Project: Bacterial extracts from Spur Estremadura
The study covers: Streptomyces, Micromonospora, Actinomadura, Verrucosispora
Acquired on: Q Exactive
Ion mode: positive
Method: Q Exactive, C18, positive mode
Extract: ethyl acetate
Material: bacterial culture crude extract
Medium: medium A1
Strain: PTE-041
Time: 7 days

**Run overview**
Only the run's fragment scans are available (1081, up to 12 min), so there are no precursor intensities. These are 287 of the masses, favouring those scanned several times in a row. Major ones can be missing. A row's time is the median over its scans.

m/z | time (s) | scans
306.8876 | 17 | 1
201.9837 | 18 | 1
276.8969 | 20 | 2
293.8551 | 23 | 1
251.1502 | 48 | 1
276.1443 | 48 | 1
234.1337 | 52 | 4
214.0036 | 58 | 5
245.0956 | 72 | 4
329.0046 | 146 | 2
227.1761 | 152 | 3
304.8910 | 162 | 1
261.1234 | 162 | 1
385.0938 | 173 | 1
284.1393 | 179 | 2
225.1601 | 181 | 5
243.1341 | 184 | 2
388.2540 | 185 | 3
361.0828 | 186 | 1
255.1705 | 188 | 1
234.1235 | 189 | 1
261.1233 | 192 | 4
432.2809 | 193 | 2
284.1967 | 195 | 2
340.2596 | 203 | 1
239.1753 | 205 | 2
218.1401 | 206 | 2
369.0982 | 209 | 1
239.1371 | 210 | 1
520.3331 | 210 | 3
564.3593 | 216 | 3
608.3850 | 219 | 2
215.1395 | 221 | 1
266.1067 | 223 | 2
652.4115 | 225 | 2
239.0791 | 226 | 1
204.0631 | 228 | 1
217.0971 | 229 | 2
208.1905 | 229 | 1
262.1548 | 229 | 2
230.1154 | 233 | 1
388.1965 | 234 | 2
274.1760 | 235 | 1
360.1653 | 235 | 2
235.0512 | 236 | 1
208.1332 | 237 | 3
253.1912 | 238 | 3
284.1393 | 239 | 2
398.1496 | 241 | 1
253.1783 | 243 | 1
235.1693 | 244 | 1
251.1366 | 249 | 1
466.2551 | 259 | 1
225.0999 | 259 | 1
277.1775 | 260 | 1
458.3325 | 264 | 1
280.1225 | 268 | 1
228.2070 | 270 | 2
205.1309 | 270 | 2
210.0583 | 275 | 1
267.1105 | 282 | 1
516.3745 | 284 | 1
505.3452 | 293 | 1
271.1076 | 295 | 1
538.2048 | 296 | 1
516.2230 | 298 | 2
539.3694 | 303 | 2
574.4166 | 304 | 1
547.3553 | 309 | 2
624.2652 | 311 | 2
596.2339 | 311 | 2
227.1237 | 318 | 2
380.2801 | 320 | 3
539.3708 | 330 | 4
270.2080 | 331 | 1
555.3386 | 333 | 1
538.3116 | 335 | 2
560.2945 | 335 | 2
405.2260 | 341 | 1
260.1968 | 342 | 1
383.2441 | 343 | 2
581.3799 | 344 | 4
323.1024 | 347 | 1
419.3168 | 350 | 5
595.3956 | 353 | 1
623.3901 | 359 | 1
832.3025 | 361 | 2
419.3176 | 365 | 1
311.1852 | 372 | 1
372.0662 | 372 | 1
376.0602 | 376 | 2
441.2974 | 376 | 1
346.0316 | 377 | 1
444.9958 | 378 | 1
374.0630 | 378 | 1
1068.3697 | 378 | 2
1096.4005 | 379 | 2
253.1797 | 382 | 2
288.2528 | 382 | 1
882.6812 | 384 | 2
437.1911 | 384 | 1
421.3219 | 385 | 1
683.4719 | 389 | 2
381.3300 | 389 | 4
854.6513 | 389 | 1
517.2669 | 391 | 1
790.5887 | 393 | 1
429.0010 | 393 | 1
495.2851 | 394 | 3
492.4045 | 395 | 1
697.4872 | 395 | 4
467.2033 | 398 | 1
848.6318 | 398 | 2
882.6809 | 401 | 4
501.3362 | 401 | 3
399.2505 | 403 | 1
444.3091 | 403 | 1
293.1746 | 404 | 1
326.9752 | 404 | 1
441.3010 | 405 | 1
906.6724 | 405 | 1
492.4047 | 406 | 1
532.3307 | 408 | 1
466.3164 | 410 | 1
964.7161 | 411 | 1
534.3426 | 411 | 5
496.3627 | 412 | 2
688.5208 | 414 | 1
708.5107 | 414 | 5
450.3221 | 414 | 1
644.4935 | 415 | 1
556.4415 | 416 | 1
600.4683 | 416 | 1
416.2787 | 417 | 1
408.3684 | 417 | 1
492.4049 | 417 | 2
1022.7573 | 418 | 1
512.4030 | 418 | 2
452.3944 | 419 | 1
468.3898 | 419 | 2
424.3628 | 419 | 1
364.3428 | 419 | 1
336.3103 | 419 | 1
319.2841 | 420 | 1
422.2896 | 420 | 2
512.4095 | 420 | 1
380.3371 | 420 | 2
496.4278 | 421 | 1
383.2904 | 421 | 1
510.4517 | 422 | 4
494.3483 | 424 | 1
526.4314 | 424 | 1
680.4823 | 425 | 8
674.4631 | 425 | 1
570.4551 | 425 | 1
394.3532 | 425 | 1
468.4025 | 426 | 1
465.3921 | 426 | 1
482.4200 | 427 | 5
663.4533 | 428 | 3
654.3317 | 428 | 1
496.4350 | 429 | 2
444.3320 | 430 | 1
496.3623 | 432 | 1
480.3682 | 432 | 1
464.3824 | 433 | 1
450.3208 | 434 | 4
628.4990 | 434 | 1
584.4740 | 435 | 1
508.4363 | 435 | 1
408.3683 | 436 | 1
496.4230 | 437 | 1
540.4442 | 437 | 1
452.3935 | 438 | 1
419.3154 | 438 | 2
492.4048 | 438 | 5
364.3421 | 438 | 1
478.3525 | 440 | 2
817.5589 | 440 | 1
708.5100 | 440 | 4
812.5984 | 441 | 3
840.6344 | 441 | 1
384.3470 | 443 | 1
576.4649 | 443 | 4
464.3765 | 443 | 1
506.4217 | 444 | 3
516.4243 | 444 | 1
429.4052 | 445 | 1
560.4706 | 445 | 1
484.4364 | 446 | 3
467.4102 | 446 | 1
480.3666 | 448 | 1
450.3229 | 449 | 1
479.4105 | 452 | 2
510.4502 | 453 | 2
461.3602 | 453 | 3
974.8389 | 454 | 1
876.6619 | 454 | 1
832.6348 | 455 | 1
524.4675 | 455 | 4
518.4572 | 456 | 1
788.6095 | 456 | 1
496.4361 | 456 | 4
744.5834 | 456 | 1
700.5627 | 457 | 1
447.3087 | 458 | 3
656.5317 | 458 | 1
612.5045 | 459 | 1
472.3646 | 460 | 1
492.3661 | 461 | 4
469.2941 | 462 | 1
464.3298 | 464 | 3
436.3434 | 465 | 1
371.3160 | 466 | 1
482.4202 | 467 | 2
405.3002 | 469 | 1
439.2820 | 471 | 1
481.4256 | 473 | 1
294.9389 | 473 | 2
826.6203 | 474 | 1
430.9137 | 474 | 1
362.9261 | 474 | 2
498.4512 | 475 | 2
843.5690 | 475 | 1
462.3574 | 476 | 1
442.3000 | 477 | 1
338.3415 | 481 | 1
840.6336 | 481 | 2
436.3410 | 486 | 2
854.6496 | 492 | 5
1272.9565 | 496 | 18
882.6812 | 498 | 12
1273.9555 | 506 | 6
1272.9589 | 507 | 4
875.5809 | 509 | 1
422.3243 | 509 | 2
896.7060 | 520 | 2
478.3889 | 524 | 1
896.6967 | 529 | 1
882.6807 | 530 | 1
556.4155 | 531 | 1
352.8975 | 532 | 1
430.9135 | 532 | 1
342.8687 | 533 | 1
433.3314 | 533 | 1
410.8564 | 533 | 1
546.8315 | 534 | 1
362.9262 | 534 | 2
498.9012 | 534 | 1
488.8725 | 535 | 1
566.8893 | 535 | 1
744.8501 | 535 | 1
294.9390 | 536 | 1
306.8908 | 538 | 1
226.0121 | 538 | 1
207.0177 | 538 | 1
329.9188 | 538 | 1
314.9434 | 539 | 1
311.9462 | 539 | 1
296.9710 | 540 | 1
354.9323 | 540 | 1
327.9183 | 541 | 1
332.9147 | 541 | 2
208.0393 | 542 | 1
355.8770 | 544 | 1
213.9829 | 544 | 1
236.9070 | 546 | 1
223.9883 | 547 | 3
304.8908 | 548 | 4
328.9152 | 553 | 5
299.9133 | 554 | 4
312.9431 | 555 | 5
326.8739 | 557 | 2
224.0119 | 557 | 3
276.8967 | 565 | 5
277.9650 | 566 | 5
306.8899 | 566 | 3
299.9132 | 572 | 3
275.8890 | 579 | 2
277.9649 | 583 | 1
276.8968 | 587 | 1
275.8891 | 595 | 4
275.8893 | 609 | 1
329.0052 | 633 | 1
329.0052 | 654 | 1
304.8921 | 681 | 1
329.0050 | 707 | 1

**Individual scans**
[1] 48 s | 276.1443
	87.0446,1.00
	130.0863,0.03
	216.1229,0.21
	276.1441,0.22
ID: [M+H]+ of C12H21NO6, probably 2-[bis(2-acetyloxyethyl)amino]ethyl acetate, CC(=O)OCCN(CCOC(C)=O)CCOC(C)=O.
Assigned peaks:
  87.0446: C4H7O2+
  216.1229: C10H18NO4+ (C2H4O2 lost)
  276.1441: precursor
Ranked candidates for C12H21NO6 [M+H]+:
  2-[bis(2-acetyloxyethyl)amino]ethyl acetate, CC(=O)OCCN(CCOC(C)=O)CCOC(C)=O 0.76
  none of these 0.24

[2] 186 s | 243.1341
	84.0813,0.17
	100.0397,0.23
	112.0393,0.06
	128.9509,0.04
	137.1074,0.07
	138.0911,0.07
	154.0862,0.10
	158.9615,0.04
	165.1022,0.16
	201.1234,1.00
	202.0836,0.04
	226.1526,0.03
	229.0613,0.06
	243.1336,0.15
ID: [M+H]+ of UNII-73HDP58ZFK (C11H18N2O4); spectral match. CC(=O)N(O)CCCCCN1C(=O)CCC1=O The spectrum does not separate it from CC(=O)N(O)CCCCCn1c(O)ccc1O.
Assigned peaks:
  84.0813: C5H10N+
  100.0397: C4H6NO2+
  112.0393: C5H6NO2+
  137.1074: C8H13N2+
  138.0911: C8H12NO+
  154.0862: C8H12NO2+ (C3H7NO2 lost)
  165.1022: C9H13N2O+ (C2H6O3 lost)
  201.1234: C9H17N2O3+ (C2H2O lost)
  243.1336: precursor

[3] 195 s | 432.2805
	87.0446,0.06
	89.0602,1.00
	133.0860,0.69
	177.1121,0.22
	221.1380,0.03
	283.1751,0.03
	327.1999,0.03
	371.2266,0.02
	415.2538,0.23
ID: [M+NH4]+ of C18H38O10, probably Nonaethylene glycol, OCCOCCOCCOCCOCCOCCOCCOCCOCCO. Likely class: Organooxygen compounds.
Assigned peaks:
  87.0446: C4H7O2+
  89.0602: C4H9O2+
  133.0860: C6H13O3+
  177.1121: C8H17O4+
  415.2538: C18H39O10+ (NH3 lost)
Ranked candidates for C18H38O10 [M+NH4]+:
  Nonaethylene glycol, OCCOCCOCCOCCOCCOCCOCCOCCOCCO 0.88
  none of these 0.12

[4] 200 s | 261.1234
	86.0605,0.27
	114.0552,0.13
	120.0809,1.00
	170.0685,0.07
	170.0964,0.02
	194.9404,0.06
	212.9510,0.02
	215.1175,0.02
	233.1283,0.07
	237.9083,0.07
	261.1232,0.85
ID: C14H16N2O3, [M+H]+: cyclo(Phe-4-Hyp) or an isomer (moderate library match). O=C1NC(Cc2ccccc2)C(=O)N2CC(O)CC12 Could also be cyclo(-L-Phe-D-6-Hyp) (O=C1C(Cc2ccccc2)NC(=O)C2(O)CCCN12).
Assigned peaks:
  114.0552: C5H8NO2+
  120.0809: C8H10N+
  215.1175: C13H15N2O+ (CH2O2 lost)
  233.1283: C13H17N2O2+ (CO lost)
  261.1232: precursor

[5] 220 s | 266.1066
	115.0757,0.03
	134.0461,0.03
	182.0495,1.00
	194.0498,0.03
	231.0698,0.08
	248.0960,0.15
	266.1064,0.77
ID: [M+H]+ of C11H15N5OS, probably CSc1nc(NCC=C(C)CO)c2[nH]cnc2n1.
Assigned peaks:
  182.0495: C6H8N5S+ (C5H8O lost)
  231.0698: C11H11N4S+ (H2O + NH3 lost)
  248.0960: C11H14N5S+ (H2O lost)
  266.1064: precursor
Ranked candidates for C11H15N5OS [M+H]+:
  CSc1nc(NCC=C(C)CO)c2[nH]cnc2n1 0.80
  none of these 0.20

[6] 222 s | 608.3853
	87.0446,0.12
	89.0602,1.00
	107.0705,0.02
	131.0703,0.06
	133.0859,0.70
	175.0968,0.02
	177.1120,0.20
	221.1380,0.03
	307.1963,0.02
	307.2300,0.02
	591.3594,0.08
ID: C26H54O14, [M+NH4]+: HO-PEG13-OH or an isomer (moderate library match). OCCOCCOCCOCCOCCOCCOCCOCCOCCOCCOCCOCCOCCO.
Assigned peaks:
  87.0446: C4H7O2+
  89.0602: C4H9O2+
  133.0859: C6H13O3+
  177.1120: C8H17O4+
  221.1380: C10H21O5+

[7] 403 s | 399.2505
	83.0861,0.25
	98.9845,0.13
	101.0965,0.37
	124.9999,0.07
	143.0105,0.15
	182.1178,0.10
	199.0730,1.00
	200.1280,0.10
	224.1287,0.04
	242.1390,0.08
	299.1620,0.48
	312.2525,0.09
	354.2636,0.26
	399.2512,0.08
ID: Formula C18H39O7P, ion [M+H]+. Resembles Tri(butoxyethyl)phosphate (CCCCOCCOP(=O)(OCCOCCCC)OCCOCCCC) but not peak for peak; possibly an isomer.
Assigned peaks:
  83.0861: C6H11+
  98.9845: H4O4P+
  101.0965: C6H13O+
  124.9999: C2H6O4P+
  143.0105: C2H8O5P+
  199.0730: C6H16O5P+
  299.1620: C12H28O6P+
  399.2512: precursor

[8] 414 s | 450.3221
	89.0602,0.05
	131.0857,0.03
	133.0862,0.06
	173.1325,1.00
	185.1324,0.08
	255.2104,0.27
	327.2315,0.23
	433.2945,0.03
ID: [M+NH4]+ of C26H40O5, probably CC(C)c1ccc2c(c1)CCC1C(C)(C(=O)OCCOCCOCCO)CCCC21C. Likely class: Prenol lipids.
Assigned peaks:
  173.1325: C13H17+
  185.1324: C14H17+
  255.2104: C19H27+
Ranked candidates for C26H40O5 [M+NH4]+:
  CC(C)c1ccc2c(c1)CCC1C(C)(C(=O)OCCOCCOCCO)CCCC21C 0.75
  none of these 0.25

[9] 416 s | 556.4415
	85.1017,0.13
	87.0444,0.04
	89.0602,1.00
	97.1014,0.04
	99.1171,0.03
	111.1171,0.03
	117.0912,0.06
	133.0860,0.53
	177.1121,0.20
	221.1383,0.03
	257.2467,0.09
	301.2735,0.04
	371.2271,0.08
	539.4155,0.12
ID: [M+NH4]+ of C28H58O9; a weak lead is Octaethylene glycol monododecyl ether, CCCCCCCCCCCCOCCOCCOCCOCCOCCOCCOCCOCCO or something close to it.
Assigned peaks:
  85.1017: C6H13+
  87.0444: C4H7O2+
  89.0602: C4H9O2+
  97.1014: C7H13+
  117.0912: C6H13O2+
  133.0860: C6H13O3+
  177.1121: C8H17O4+
  301.2735: C18H37O3+
  371.2271: C16H35O9+
  539.4155: C28H59O9+ (NH3 lost)

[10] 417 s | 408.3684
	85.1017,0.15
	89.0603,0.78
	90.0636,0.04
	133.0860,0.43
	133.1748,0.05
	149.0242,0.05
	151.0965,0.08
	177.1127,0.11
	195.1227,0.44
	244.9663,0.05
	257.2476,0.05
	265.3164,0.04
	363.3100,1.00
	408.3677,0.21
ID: [M+NH4]+ of C22H46O5; a weak lead is 2-[2-[2-(2-tetradecoxyethoxy)ethoxy]ethoxy]ethanol, CCCCCCCCCCCCCCOCCOCCOCCOCCO or something close to it.
Assigned peaks:
  85.1017: C6H13+
  151.0965: C6H15O4+
  195.1227: C8H19O5+
  363.3100: C20H43O5+ (C2H7N lost)
  408.3677: precursor

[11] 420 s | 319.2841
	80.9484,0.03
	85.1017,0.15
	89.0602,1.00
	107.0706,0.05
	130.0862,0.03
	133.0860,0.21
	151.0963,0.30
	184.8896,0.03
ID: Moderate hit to Triethylene Glycol Monododecyl Ether, CCCCCCCCCCCCOCCOCCOCCO; C18H38O4 as [M+H]+. The formula is firmer than the structure. The spectrum does not place double bonds or branches.
Assigned peaks:
  85.1017: C6H13+
  107.0706: C4H11O3+
  151.0963: C6H15O4+

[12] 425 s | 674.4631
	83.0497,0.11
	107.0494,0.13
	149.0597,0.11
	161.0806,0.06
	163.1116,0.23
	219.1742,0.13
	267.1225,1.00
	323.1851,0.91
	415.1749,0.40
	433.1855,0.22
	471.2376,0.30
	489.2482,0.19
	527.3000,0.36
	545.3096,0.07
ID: [M+NH4]+ of C39H60O8, probably CC(C)(C)c1cc(CCC(=O)OCC(CO)(CO)COC(=O)CCc2cc(C(C)(C)C)c(O)c(C(C)(C)C)c2)cc(C(C)(C)C)c1O.
Assigned peaks:
  83.0497: C5H7O+
  107.0494: C7H7O+ hydroxybenzyl
  149.0597: C9H9O2+
  161.0806: C7H13O4+
  163.1116: C11H15O+
  219.1742: C15H23O+
  267.1225: C14H19O5+
  323.1851: C18H27O5+
  433.1855: C23H29O8+
  489.2482: C27H37O8+
Ranked candidates for C39H60O8 [M+NH4]+:
  CC(C)(C)c1cc(CCC(=O)OCC(CO)(CO)COC(=O)CCc2cc(C(C)(C)C)c(O)c(C(C)(C)C)c2)cc(C(C)(C)C)c1O 0.77
  none of these 0.23

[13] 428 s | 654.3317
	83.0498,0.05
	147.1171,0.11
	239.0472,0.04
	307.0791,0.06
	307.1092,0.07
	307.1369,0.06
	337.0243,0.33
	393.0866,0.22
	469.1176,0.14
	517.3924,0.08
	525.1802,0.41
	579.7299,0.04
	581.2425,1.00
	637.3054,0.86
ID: Tentatively CC(C)(C)c1ccc(OP2(=O)OCC3(CO2)COP(=O)(Oc2ccc(C(C)(C)C)cc2C(C)(C)C)OC3)c(C(C)(C)C)c1 (C33H50O8P2, [M+NH4]+).
Assigned peaks:
  83.0498: C5H7O+
  147.1171: C11H15+
  239.0472: C11H12O4P+
  307.1092: C16H20O4P+
  337.0243: C11H15O8P2+
  393.0866: C15H23O8P2+
  469.1176: C21H27O8P2+
  517.3924: C32H53O5+
  525.1802: C25H35O8P2+
  581.2425: C29H43O8P2+ (C4H11N lost)
  637.3054: C33H51O8P2+ (NH3 lost)
Ranked candidates for C33H50O8P2 [M+NH4]+:
  CC(C)(C)c1ccc(OP2(=O)OCC3(CO2)COP(=O)(Oc2ccc(C(C)(C)C)cc2C(C)(C)C)OC3)c(C(C)(C)C)c1 0.65
  none of these 0.35

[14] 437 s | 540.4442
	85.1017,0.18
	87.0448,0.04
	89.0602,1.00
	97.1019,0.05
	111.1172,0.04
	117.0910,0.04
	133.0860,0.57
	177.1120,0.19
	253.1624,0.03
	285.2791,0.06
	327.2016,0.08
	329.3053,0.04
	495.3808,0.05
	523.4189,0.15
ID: [M+NH4]+ of C28H58O8; a weak lead is CCCCCCCCCCCCCCOCCOCCOCCOCCOCCOCCOCCO or something close to it.
Assigned peaks:
  85.1017: C6H13+
  87.0448: C4H7O2+
  97.1019: C7H13+
  111.1172: C8H15+
  285.2791: C18H37O2+
  327.2016: C14H31O8+

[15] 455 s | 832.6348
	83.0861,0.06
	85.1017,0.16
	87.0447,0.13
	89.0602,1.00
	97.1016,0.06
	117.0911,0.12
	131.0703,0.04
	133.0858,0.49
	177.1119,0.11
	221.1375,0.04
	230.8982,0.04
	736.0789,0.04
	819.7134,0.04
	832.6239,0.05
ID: [M+NH4]+ of C42H86O14; a weak lead is CCCCCCCCCCCCCCCCOCCOCCOCCOCCOCCOCCOCCOCCOCCOCCOCCOCCOCCO or something close to it. Likely class: Organooxygen compounds.
Assigned peaks:
  83.0861: C6H11+
  85.1017: C6H13+
  87.0447: C4H7O2+
  89.0602: C4H9O2+
  97.1016: C7H13+
  117.0911: C6H13O2+
  131.0703: C6H11O3+
  133.0858: C6H13O3+
  177.1119: C8H17O4+

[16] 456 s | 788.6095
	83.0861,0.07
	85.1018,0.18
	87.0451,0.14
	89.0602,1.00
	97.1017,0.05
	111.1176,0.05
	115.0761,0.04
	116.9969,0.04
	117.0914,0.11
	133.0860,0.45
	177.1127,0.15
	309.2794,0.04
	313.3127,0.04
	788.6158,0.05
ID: [M+NH4]+ of C40H82O13; a weak lead is CCCCCCCCCCCCCCCCOCCOCCOCCOCCOCCOCCOCCOCCOCCOCCOCCOCCO or something close to it.
Assigned peaks:
  83.0861: C6H11+
  85.1018: C6H13+
  87.0451: C4H7O2+
  89.0602: C4H9O2+
  97.1017: C7H13+
  111.1176: C8H15+
  115.0761: C6H11O2+
  117.0914: C6H13O2+
  133.0860: C6H13O3+
  177.1127: C8H17O4+
  788.6158: precursor
Ranked candidates for C40H82O13 [M+NH4]+:
  CCCCCCCCCCCCCCCCOCCOCCOCCOCCOCCOCCOCCOCCOCCOCCOCCOCCO 0.38
  CCCCCCCCC(CCCCCC)COCCOCCOCCOCCOCCOCCOCCOCCOCCOCCOCCOCCO 0.05
  CCCCCCCCCCCCC(CC)COCCOCCOCCOCCOCCOCCOCCOCCOCCOCCOCCOCCO 0.04
  none of these 0.53

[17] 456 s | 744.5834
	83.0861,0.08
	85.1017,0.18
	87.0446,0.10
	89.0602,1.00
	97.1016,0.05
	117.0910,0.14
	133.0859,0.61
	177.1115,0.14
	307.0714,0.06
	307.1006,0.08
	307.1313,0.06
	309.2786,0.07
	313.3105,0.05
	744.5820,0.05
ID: [M+NH4]+ of C38H78O12; a weak lead is CCCCCCCCCCCCCCCCOCCOCCOCCOCCOCCOCCOCCOCCOCCOCCOCCO or something close to it.
Assigned peaks:
  83.0861: C6H11+
  85.1017: C6H13+
  87.0446: C4H7O2+
  89.0602: C4H9O2+
  97.1016: C7H13+
  117.0910: C6H13O2+
  133.0859: C6H13O3+
  309.2786: C20H37O2+
  313.3105: C20H41O2+
  744.5820: precursor

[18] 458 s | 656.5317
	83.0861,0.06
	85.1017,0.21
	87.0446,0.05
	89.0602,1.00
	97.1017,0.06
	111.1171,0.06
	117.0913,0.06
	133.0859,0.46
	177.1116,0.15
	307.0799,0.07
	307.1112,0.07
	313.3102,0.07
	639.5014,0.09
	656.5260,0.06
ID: [M+NH4]+ of C34H70O10; a weak lead is CCCCCCCCCCCCCCCCOCCOCCOCCOCCOCCOCCOCCOCCOCCO or something close to it.
Assigned peaks:
  83.0861: C6H11+
  85.1017: C6H13+
  87.0446: C4H7O2+
  97.1017: C7H13+
  111.1171: C8H15+
  117.0913: C6H13O2+
  313.3102: C20H41O2+
  656.5260: precursor

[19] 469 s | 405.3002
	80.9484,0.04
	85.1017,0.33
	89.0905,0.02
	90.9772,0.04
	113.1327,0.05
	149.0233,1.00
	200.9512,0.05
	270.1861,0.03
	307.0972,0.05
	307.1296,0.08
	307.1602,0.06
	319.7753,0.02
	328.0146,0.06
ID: [M+H]+ of C25H40O4; a weak lead is 2-O-(6-methylheptyl) 1-O-nonyl benzene-1,2-dicarboxylate, CCCCCCCCCOC(=O)c1ccccc1C(=O)OCCCCCC(C)C or something close to it.
Assigned peaks:
  85.1017: C6H13+
  113.1327: C8H17+
  149.0233: C8H5O3+

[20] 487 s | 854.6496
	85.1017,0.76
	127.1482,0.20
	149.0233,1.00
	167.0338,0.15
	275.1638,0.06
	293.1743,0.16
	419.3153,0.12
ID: [2M+NH4]+ of C26H42O4; a weak lead is Diisononyl phthalate, CC(C)CCCCCCOC(=O)c1ccccc1C(=O)OCCCCCCC(C)C or something close to it. Another ion of the same compound would help confirm this.
Assigned peaks:
  85.1017: C6H13+
  127.1482: C9H19+
  149.0233: C8H5O3+
  167.0338: C8H7O4+
  275.1638: C17H23O3+
  293.1743: C17H25O4+
  419.3153: C26H43O4+

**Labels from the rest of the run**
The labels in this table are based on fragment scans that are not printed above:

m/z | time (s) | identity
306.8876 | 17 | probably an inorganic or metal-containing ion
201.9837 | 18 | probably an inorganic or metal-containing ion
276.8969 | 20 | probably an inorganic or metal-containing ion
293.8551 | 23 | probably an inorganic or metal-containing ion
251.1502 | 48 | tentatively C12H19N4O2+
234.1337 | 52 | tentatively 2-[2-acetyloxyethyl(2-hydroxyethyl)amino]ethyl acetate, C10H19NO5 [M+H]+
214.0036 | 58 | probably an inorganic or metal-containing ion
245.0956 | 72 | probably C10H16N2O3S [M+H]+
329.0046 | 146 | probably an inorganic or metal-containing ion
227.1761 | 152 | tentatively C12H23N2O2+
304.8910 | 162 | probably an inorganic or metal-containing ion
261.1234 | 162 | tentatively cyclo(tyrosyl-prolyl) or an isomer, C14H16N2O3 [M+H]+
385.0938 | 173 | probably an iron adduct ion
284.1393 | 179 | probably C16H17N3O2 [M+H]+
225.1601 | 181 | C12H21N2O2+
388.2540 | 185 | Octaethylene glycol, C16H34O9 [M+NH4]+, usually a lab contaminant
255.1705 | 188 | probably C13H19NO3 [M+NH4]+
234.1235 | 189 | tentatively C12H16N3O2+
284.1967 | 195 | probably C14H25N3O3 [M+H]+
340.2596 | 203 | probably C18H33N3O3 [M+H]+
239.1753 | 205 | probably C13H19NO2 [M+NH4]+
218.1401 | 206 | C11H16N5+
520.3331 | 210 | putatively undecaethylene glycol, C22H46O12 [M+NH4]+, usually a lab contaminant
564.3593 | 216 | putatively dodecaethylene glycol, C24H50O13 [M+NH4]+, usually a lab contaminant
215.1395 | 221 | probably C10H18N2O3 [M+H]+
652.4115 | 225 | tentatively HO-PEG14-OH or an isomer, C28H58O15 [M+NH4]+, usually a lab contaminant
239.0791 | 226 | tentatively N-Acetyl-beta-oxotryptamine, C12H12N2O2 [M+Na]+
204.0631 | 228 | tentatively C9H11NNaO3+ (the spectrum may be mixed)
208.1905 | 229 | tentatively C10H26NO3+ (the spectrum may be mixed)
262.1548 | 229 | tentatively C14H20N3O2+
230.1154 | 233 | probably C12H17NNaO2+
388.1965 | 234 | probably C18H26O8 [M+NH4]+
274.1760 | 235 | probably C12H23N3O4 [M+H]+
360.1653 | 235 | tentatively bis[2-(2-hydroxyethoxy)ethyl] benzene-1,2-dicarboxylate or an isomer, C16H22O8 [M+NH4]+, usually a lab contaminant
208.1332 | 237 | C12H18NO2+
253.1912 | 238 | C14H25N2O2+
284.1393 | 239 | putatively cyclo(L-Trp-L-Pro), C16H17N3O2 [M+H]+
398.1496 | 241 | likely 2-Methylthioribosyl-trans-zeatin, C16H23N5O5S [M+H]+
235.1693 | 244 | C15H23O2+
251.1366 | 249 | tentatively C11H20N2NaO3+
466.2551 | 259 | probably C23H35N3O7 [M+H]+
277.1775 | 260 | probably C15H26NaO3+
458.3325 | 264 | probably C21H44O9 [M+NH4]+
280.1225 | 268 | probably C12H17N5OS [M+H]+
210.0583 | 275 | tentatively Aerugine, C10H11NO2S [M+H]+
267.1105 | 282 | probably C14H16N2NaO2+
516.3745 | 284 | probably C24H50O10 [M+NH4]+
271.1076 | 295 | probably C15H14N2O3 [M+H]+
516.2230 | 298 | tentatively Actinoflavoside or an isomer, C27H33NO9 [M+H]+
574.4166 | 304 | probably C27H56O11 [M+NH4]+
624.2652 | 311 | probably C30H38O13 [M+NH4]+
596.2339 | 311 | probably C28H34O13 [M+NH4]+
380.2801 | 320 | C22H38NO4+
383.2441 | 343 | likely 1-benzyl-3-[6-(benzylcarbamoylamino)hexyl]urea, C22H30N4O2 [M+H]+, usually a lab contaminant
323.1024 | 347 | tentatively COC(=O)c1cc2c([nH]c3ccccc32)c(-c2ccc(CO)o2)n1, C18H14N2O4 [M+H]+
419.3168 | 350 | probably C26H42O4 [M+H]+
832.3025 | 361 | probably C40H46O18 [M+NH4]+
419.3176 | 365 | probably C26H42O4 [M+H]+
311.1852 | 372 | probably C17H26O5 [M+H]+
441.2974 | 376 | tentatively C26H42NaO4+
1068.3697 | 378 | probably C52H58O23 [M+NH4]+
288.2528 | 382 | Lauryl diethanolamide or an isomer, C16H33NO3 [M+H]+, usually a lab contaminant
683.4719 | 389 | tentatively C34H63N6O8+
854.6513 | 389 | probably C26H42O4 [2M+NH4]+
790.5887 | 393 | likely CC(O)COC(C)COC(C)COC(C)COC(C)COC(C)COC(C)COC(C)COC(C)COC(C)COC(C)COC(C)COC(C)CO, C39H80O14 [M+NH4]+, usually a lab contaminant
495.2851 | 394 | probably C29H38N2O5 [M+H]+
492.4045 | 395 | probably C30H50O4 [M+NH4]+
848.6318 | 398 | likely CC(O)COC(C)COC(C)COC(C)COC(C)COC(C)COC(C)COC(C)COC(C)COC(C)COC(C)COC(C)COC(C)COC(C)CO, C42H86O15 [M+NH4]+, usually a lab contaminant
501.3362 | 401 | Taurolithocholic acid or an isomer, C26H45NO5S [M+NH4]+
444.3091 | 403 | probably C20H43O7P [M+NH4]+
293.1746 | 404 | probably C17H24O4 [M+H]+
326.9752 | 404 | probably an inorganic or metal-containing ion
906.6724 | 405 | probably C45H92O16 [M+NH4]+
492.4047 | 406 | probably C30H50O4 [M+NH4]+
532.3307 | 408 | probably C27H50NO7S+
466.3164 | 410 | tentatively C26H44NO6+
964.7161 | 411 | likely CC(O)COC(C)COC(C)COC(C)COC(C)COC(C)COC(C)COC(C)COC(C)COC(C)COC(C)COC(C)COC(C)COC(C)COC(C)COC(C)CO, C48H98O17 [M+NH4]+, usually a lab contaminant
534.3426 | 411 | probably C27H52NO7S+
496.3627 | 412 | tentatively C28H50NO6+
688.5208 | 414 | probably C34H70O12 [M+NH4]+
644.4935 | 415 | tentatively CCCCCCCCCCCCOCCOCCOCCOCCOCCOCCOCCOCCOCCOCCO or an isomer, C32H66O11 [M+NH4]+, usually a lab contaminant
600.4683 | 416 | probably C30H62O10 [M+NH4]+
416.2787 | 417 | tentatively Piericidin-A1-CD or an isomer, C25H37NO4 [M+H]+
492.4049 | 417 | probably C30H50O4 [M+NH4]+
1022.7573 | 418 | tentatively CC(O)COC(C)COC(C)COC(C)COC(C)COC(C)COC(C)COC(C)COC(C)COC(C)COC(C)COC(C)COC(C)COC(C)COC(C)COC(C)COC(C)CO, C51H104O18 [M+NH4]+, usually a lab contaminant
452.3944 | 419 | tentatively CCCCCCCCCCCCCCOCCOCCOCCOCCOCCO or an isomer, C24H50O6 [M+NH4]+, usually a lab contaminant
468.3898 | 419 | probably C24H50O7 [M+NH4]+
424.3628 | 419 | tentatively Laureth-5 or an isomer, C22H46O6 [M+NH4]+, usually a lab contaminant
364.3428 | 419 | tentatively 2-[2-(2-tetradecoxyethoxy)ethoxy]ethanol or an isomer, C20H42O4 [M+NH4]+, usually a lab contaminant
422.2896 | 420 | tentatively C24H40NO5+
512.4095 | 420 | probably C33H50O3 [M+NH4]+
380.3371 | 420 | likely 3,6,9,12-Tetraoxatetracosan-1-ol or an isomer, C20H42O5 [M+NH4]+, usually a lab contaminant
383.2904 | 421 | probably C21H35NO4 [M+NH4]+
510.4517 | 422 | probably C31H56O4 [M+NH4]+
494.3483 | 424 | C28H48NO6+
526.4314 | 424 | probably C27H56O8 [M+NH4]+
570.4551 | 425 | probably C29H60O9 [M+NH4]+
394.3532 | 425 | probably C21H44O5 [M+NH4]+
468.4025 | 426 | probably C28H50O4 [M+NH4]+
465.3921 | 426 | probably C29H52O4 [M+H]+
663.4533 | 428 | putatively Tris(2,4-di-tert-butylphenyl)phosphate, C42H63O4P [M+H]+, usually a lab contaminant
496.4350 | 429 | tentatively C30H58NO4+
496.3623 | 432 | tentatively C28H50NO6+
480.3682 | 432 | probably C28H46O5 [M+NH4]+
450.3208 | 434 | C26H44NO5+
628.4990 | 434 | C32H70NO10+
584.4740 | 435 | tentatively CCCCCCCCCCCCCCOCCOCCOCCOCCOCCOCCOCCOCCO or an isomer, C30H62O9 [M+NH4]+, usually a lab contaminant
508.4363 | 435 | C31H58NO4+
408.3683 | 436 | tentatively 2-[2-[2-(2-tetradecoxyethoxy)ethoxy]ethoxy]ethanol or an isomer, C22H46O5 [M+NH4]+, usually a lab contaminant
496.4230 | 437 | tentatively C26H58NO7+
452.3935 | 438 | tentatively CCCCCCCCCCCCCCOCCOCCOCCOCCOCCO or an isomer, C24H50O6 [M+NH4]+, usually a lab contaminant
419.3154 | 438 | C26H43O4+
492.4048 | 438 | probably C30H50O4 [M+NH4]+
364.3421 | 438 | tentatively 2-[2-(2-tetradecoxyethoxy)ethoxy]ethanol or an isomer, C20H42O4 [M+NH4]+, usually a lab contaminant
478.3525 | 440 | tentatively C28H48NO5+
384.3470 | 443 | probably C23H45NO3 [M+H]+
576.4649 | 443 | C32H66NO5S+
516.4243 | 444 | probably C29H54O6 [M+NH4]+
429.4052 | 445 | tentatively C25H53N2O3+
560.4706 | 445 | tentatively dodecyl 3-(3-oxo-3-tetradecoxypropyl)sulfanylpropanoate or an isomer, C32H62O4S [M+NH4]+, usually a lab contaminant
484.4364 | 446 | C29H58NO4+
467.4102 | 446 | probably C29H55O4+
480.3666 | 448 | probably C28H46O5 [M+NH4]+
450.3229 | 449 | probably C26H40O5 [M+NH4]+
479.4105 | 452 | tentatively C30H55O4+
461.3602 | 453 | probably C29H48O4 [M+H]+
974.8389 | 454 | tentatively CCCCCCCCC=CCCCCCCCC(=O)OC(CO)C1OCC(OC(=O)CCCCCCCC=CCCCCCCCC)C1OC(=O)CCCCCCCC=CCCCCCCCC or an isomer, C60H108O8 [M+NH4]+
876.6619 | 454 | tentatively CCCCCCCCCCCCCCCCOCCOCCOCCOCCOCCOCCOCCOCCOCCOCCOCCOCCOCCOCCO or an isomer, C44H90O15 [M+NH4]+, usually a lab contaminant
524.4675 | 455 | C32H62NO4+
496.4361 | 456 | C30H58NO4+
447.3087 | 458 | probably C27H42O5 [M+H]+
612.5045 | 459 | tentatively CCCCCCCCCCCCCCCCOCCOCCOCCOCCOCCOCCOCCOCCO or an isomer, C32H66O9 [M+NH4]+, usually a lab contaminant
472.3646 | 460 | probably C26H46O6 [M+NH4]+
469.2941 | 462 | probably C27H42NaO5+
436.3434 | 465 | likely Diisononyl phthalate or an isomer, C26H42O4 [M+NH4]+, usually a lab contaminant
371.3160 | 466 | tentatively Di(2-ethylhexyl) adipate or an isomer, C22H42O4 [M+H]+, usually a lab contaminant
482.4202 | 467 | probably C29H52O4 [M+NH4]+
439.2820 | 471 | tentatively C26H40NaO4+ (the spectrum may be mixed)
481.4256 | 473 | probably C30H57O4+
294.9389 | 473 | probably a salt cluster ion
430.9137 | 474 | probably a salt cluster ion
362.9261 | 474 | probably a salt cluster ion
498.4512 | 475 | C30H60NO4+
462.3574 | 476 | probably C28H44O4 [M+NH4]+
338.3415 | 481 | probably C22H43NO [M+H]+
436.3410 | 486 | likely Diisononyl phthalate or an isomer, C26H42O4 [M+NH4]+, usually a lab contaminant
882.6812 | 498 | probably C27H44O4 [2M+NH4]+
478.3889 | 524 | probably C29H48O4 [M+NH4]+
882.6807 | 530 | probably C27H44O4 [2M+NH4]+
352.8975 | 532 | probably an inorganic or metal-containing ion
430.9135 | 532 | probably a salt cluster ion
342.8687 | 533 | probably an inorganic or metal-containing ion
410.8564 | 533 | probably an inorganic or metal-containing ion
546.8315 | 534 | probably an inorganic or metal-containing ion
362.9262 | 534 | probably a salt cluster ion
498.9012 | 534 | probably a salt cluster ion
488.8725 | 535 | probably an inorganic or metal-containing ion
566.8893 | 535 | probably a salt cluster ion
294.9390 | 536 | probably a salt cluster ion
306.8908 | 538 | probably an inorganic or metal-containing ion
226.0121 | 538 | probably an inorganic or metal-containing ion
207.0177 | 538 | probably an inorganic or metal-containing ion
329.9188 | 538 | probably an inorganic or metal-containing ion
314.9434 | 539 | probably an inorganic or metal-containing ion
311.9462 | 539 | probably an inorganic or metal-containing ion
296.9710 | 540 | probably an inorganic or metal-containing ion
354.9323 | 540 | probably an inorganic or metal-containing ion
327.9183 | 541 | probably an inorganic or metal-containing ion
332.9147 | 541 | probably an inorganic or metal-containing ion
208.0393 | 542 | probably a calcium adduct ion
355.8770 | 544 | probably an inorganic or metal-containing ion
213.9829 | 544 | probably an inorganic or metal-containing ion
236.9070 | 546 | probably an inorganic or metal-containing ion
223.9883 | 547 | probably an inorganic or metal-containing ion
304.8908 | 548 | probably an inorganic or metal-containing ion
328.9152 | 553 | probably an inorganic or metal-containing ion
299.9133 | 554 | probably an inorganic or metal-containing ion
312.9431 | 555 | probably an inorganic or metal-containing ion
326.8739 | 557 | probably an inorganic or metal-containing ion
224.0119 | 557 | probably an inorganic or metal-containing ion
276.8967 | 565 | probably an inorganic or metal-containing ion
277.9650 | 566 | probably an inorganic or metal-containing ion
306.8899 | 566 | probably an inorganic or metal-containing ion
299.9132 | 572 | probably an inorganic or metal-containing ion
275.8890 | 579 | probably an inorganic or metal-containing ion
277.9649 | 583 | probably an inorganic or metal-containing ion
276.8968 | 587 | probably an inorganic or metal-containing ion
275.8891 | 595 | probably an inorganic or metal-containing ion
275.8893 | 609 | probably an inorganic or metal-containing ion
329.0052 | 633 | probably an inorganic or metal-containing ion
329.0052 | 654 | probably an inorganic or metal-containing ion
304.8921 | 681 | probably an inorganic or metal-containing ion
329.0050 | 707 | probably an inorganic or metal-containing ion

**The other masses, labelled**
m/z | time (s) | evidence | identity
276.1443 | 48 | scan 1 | likely 2-[bis(2-acetyloxyethyl)amino]ethyl acetate, C12H21NO6 [M+H]+, usually a lab contaminant
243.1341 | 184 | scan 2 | putatively UNII-73HDP58ZFK or an isomer, C11H18N2O4 [M+H]+
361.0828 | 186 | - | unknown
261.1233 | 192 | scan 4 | tentatively cyclo(Phe-4-Hyp) or an isomer, C14H16N2O3 [M+H]+
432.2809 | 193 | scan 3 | likely Nonaethylene glycol, C18H38O10 [M+NH4]+, usually a lab contaminant
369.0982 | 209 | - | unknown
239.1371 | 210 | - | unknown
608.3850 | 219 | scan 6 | tentatively HO-PEG13-OH or an isomer, C26H54O14 [M+NH4]+, usually a lab contaminant
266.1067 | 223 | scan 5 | likely CSc1nc(NCC=C(C)CO)c2[nH]cnc2n1, C11H15N5OS [M+H]+
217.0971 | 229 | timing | probably [M+H]+ of the molecule that gives 239.0791 (tentatively N-Acetyl-beta-oxotryptamine)
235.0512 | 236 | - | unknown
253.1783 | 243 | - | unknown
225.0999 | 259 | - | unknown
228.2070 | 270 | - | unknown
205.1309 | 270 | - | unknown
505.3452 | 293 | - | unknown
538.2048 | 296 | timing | probably [M+Na]+ of the molecule that gives 516.2230 (tentatively Actinoflavoside or an isomer)
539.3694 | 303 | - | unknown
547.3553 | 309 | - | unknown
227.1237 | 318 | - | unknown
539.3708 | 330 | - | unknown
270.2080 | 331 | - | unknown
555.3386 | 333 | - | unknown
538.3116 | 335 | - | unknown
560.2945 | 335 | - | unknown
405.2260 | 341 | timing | probably [M+Na]+ of the molecule that gives 383.2441 (C22H30N4O2), usually a lab contaminant
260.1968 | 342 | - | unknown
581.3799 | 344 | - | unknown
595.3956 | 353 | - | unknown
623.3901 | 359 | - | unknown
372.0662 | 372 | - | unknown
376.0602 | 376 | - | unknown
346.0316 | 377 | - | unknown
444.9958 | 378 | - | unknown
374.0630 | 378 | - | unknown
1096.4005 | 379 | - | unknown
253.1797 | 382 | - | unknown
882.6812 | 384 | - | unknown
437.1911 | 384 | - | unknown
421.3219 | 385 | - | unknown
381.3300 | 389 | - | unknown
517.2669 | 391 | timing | probably [M+Na]+ of the molecule that gives 495.2851 (C29H38N2O5)
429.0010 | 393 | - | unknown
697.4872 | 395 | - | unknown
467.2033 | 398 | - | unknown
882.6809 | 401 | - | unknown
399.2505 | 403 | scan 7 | tentatively Tri(butoxyethyl)phosphate or an isomer, C18H39O7P [M+H]+, usually a lab contaminant
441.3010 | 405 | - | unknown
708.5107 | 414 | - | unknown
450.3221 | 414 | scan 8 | likely CC(C)c1ccc2c(c1)CCC1C(C)(C(=O)OCCOCCOCCO)CCCC21C, C26H40O5 [M+NH4]+, usually a lab contaminant
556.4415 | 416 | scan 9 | tentatively Octaethylene glycol monododecyl ether or an isomer, C28H58O9 [M+NH4]+, usually a lab contaminant
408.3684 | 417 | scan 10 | tentatively 2-[2-[2-(2-tetradecoxyethoxy)ethoxy]ethoxy]ethanol or an isomer, C22H46O5 [M+NH4]+, usually a lab contaminant
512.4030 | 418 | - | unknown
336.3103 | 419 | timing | probably [M+NH4]+ of the molecule that gives 319.2841 (tentatively Triethylene Glycol Monododecyl Ether or an isomer), usually a lab contaminant
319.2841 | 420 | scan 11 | tentatively Triethylene Glycol Monododecyl Ether or an isomer, C18H38O4 [M+H]+, usually a lab contaminant
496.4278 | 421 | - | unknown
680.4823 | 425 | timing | probably [M+NH4]+ of the molecule that gives 663.4533 (putatively Tris(2,4-di-tert-butylphenyl)phosphate), usually a lab contaminant
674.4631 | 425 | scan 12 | likely CC(C)(C)c1cc(CCC(=O)OCC(CO)(CO)COC(=O)CCc2cc(C(C)(C)C)c(O)c(C(C)(C)C)c2)cc(C(C)(C)C)c1O, C39H60O8 [M+NH4]+, usually a lab contaminant
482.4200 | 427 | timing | probably [M+NH4]+ of the molecule that gives 465.3921 (C29H52O4)
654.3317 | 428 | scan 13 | tentatively CC(C)(C)c1ccc(OP2(=O)OCC3(CO2)COP(=O)(Oc2ccc(C(C)(C)C)cc2C(C)(C)C)OC3)c(C(C)(C)C)c1, C33H50O8P2 [M+NH4]+, usually a lab contaminant
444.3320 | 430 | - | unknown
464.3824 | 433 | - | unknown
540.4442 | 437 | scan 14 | tentatively CCCCCCCCCCCCCCOCCOCCOCCOCCOCCOCCOCCO or an isomer, C28H58O8 [M+NH4]+, usually a lab contaminant
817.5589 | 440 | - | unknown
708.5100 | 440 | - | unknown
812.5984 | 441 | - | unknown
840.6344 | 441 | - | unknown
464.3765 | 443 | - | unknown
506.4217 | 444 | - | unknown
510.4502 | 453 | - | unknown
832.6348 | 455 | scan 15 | tentatively CCCCCCCCCCCCCCCCOCCOCCOCCOCCOCCOCCOCCOCCOCCOCCOCCOCCOCCO or an isomer, C42H86O14 [M+NH4]+, usually a lab contaminant
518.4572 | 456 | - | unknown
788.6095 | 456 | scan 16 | tentatively CCCCCCCCCCCCCCCCOCCOCCOCCOCCOCCOCCOCCOCCOCCOCCOCCOCCO or an isomer, C40H82O13 [M+NH4]+, usually a lab contaminant
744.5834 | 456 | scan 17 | tentatively CCCCCCCCCCCCCCCCOCCOCCOCCOCCOCCOCCOCCOCCOCCOCCOCCO or an isomer, C38H78O12 [M+NH4]+, usually a lab contaminant
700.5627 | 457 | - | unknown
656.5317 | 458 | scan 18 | tentatively CCCCCCCCCCCCCCCCOCCOCCOCCOCCOCCOCCOCCOCCOCCO or an isomer, C34H70O10 [M+NH4]+, usually a lab contaminant
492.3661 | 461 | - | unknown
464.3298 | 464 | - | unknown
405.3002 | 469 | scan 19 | tentatively 2-O-(6-methylheptyl) 1-O-nonyl benzene-1,2-dicarboxylate or an isomer, C25H40O4 [M+H]+, usually a lab contaminant
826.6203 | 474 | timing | probably [2M+NH4]+ of the molecule that gives 405.3002 (C25H40O4), usually a lab contaminant
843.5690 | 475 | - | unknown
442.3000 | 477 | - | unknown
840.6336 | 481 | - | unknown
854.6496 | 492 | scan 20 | tentatively Diisononyl phthalate or an isomer, C26H42O4 [2M+NH4]+, usually a lab contaminant
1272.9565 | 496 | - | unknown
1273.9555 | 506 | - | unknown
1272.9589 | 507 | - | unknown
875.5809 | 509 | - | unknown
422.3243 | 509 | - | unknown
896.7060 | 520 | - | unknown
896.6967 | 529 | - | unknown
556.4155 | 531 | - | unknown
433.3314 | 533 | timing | probably [M+H]+ of the molecule that gives 882.6807 (C27H44O4)
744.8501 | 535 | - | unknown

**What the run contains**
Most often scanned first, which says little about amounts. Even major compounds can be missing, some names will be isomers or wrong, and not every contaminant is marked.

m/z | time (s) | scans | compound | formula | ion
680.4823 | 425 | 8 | putatively Tris(2,4-di-tert-butylphenyl)phosphate, usually a lab contaminant | C42H63O4P | probably [M+NH4]+
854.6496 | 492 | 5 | tentatively Diisononyl phthalate or an isomer, usually a lab contaminant | C26H42O4 | [2M+NH4]+
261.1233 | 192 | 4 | tentatively cyclo(Phe-4-Hyp) or an isomer | C14H16N2O3 | [M+H]+
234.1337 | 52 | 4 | tentatively 2-[2-acetyloxyethyl(2-hydroxyethyl)amino]ethyl acetate | C10H19NO5 | [M+H]+
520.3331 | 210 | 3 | putatively undecaethylene glycol, usually a lab contaminant | C22H46O12 | [M+NH4]+
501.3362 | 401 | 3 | Taurolithocholic acid or an isomer | C26H45NO5S | [M+NH4]+
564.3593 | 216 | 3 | putatively dodecaethylene glycol, usually a lab contaminant | C24H50O13 | [M+NH4]+
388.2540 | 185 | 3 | Octaethylene glycol, usually a lab contaminant | C16H34O9 | [M+NH4]+
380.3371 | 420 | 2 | likely 3,6,9,12-Tetraoxatetracosan-1-ol or an isomer, usually a lab contaminant | C20H42O5 | [M+NH4]+
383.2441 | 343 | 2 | likely 1-benzyl-3-[6-(benzylcarbamoylamino)hexyl]urea, usually a lab contaminant | C22H30N4O2 | [M+H]+
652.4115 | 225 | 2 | tentatively HO-PEG14-OH or an isomer, usually a lab contaminant | C28H58O15 | [M+NH4]+
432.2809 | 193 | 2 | likely Nonaethylene glycol, usually a lab contaminant | C18H38O10 | [M+NH4]+
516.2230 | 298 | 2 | tentatively Actinoflavoside or an isomer | C27H33NO9 | [M+H]+
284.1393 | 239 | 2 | putatively cyclo(L-Trp-L-Pro) | C16H17N3O2 | [M+H]+
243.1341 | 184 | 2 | putatively UNII-73HDP58ZFK or an isomer | C11H18N2O4 | [M+H]+
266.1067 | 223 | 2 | likely CSc1nc(NCC=C(C)CO)c2[nH]cnc2n1 | C11H15N5OS | [M+H]+
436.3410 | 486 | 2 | likely Diisononyl phthalate or an isomer, usually a lab contaminant | C26H42O4 | [M+NH4]+
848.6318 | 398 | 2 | likely CC(O)COC(C)COC(C)COC(C)COC(C)COC(C)COC(C)COC(C)COC(C)COC(C)COC(C)COC(C)COC(C)COC(C)CO, usually a lab contaminant | C42H86O15 | [M+NH4]+
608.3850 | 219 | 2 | tentatively HO-PEG13-OH or an isomer, usually a lab contaminant | C26H54O14 | [M+NH4]+
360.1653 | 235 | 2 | tentatively bis[2-(2-hydroxyethoxy)ethyl] benzene-1,2-dicarboxylate or an isomer, usually a lab contaminant | C16H22O8 | [M+NH4]+
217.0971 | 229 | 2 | tentatively N-Acetyl-beta-oxotryptamine | C12H12N2O2 | probably [M+H]+
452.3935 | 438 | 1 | tentatively CCCCCCCCCCCCCCOCCOCCOCCOCCOCCO or an isomer, usually a lab contaminant | C24H50O6 | [M+NH4]+
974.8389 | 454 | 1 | tentatively CCCCCCCCC=CCCCCCCCC(=O)OC(CO)C1OCC(OC(=O)CCCCCCCC=CCCCCCCCC)C1OC(=O)CCCCCCCC=CCCCCCCCC or an isomer | C60H108O8 | [M+NH4]+
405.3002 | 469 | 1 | tentatively 2-O-(6-methylheptyl) 1-O-nonyl benzene-1,2-dicarboxylate or an isomer, usually a lab contaminant | C25H40O4 | [M+H]+
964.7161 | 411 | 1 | likely CC(O)COC(C)COC(C)COC(C)COC(C)COC(C)COC(C)COC(C)COC(C)COC(C)COC(C)COC(C)COC(C)COC(C)COC(C)COC(C)CO, usually a lab contaminant | C48H98O17 | [M+NH4]+
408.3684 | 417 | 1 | tentatively 2-[2-[2-(2-tetradecoxyethoxy)ethoxy]ethoxy]ethanol or an isomer, usually a lab contaminant | C22H46O5 | [M+NH4]+
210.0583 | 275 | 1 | tentatively Aerugine | C10H11NO2S | [M+H]+
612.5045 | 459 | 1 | tentatively CCCCCCCCCCCCCCCCOCCOCCOCCOCCOCCOCCOCCOCCO or an isomer, usually a lab contaminant | C32H66O9 | [M+NH4]+
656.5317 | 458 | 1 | tentatively CCCCCCCCCCCCCCCCOCCOCCOCCOCCOCCOCCOCCOCCOCCO or an isomer, usually a lab contaminant | C34H70O10 | [M+NH4]+
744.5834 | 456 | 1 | tentatively CCCCCCCCCCCCCCCCOCCOCCOCCOCCOCCOCCOCCOCCOCCOCCOCCO or an isomer, usually a lab contaminant | C38H78O12 | [M+NH4]+
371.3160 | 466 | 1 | tentatively Di(2-ethylhexyl) adipate or an isomer, usually a lab contaminant | C22H42O4 | [M+H]+
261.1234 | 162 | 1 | tentatively cyclo(tyrosyl-prolyl) or an isomer | C14H16N2O3 | [M+H]+
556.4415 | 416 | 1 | tentatively Octaethylene glycol monododecyl ether or an isomer, usually a lab contaminant | C28H58O9 | [M+NH4]+
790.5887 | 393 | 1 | likely CC(O)COC(C)COC(C)COC(C)COC(C)COC(C)COC(C)COC(C)COC(C)COC(C)COC(C)COC(C)COC(C)CO, usually a lab contaminant | C39H80O14 | [M+NH4]+
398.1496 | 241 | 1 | likely 2-Methylthioribosyl-trans-zeatin | C16H23N5O5S | [M+H]+
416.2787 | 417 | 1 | tentatively Piericidin-A1-CD or an isomer | C25H37NO4 | [M+H]+
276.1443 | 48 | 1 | likely 2-[bis(2-acetyloxyethyl)amino]ethyl acetate, usually a lab contaminant | C12H21NO6 | [M+H]+
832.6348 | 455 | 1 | tentatively CCCCCCCCCCCCCCCCOCCOCCOCCOCCOCCOCCOCCOCCOCCOCCOCCOCCOCCO or an isomer, usually a lab contaminant | C42H86O14 | [M+NH4]+
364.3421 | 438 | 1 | tentatively 2-[2-(2-tetradecoxyethoxy)ethoxy]ethanol or an isomer, usually a lab contaminant | C20H42O4 | [M+NH4]+
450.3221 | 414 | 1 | likely CC(C)c1ccc2c(c1)CCC1C(C)(C(=O)OCCOCCOCCO)CCCC21C, usually a lab contaminant | C26H40O5 | [M+NH4]+
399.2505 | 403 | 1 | tentatively Tri(butoxyethyl)phosphate or an isomer, usually a lab contaminant | C18H39O7P | [M+H]+
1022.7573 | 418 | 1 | tentatively CC(O)COC(C)COC(C)COC(C)COC(C)COC(C)COC(C)COC(C)COC(C)COC(C)COC(C)COC(C)COC(C)COC(C)COC(C)COC(C)COC(C)CO, usually a lab contaminant | C51H104O18 | [M+NH4]+
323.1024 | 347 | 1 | tentatively COC(=O)c1cc2c([nH]c3ccccc32)c(-c2ccc(CO)o2)n1 | C18H14N2O4 | [M+H]+
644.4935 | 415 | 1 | tentatively CCCCCCCCCCCCOCCOCCOCCOCCOCCOCCOCCOCCOCCOCCO or an isomer, usually a lab contaminant | C32H66O11 | [M+NH4]+
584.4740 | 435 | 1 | tentatively CCCCCCCCCCCCCCOCCOCCOCCOCCOCCOCCOCCOCCO or an isomer, usually a lab contaminant | C30H62O9 | [M+NH4]+
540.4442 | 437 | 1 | tentatively CCCCCCCCCCCCCCOCCOCCOCCOCCOCCOCCOCCO or an isomer, usually a lab contaminant | C28H58O8 | [M+NH4]+
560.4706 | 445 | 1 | tentatively dodecyl 3-(3-oxo-3-tetradecoxypropyl)sulfanylpropanoate or an isomer, usually a lab contaminant | C32H62O4S | [M+NH4]+
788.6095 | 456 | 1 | tentatively CCCCCCCCCCCCCCCCOCCOCCOCCOCCOCCOCCOCCOCCOCCOCCOCCOCCO or an isomer, usually a lab contaminant | C40H82O13 | [M+NH4]+
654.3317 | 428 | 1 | tentatively CC(C)(C)c1ccc(OP2(=O)OCC3(CO2)COP(=O)(Oc2ccc(C(C)(C)C)cc2C(C)(C)C)OC3)c(C(C)(C)C)c1, usually a lab contaminant | C33H50O8P2 | [M+NH4]+
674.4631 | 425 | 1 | likely CC(C)(C)c1cc(CCC(=O)OCC(CO)(CO)COC(=O)CCc2cc(C(C)(C)C)c(O)c(C(C)(C)C)c2)cc(C(C)(C)C)c1O, usually a lab contaminant | C39H60O8 | [M+NH4]+
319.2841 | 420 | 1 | tentatively Triethylene Glycol Monododecyl Ether or an isomer, usually a lab contaminant | C18H38O4 | [M+H]+
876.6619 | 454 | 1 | tentatively CCCCCCCCCCCCCCCCOCCOCCOCCOCCOCCOCCOCCOCCOCCOCCOCCOCCOCCOCCO or an isomer, usually a lab contaminant | C44H90O15 | [M+NH4]+
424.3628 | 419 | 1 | tentatively Laureth-5 or an isomer, usually a lab contaminant | C22H46O6 | [M+NH4]+
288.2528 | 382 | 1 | Lauryl diethanolamide or an isomer, usually a lab contaminant | C16H33NO3 | [M+H]+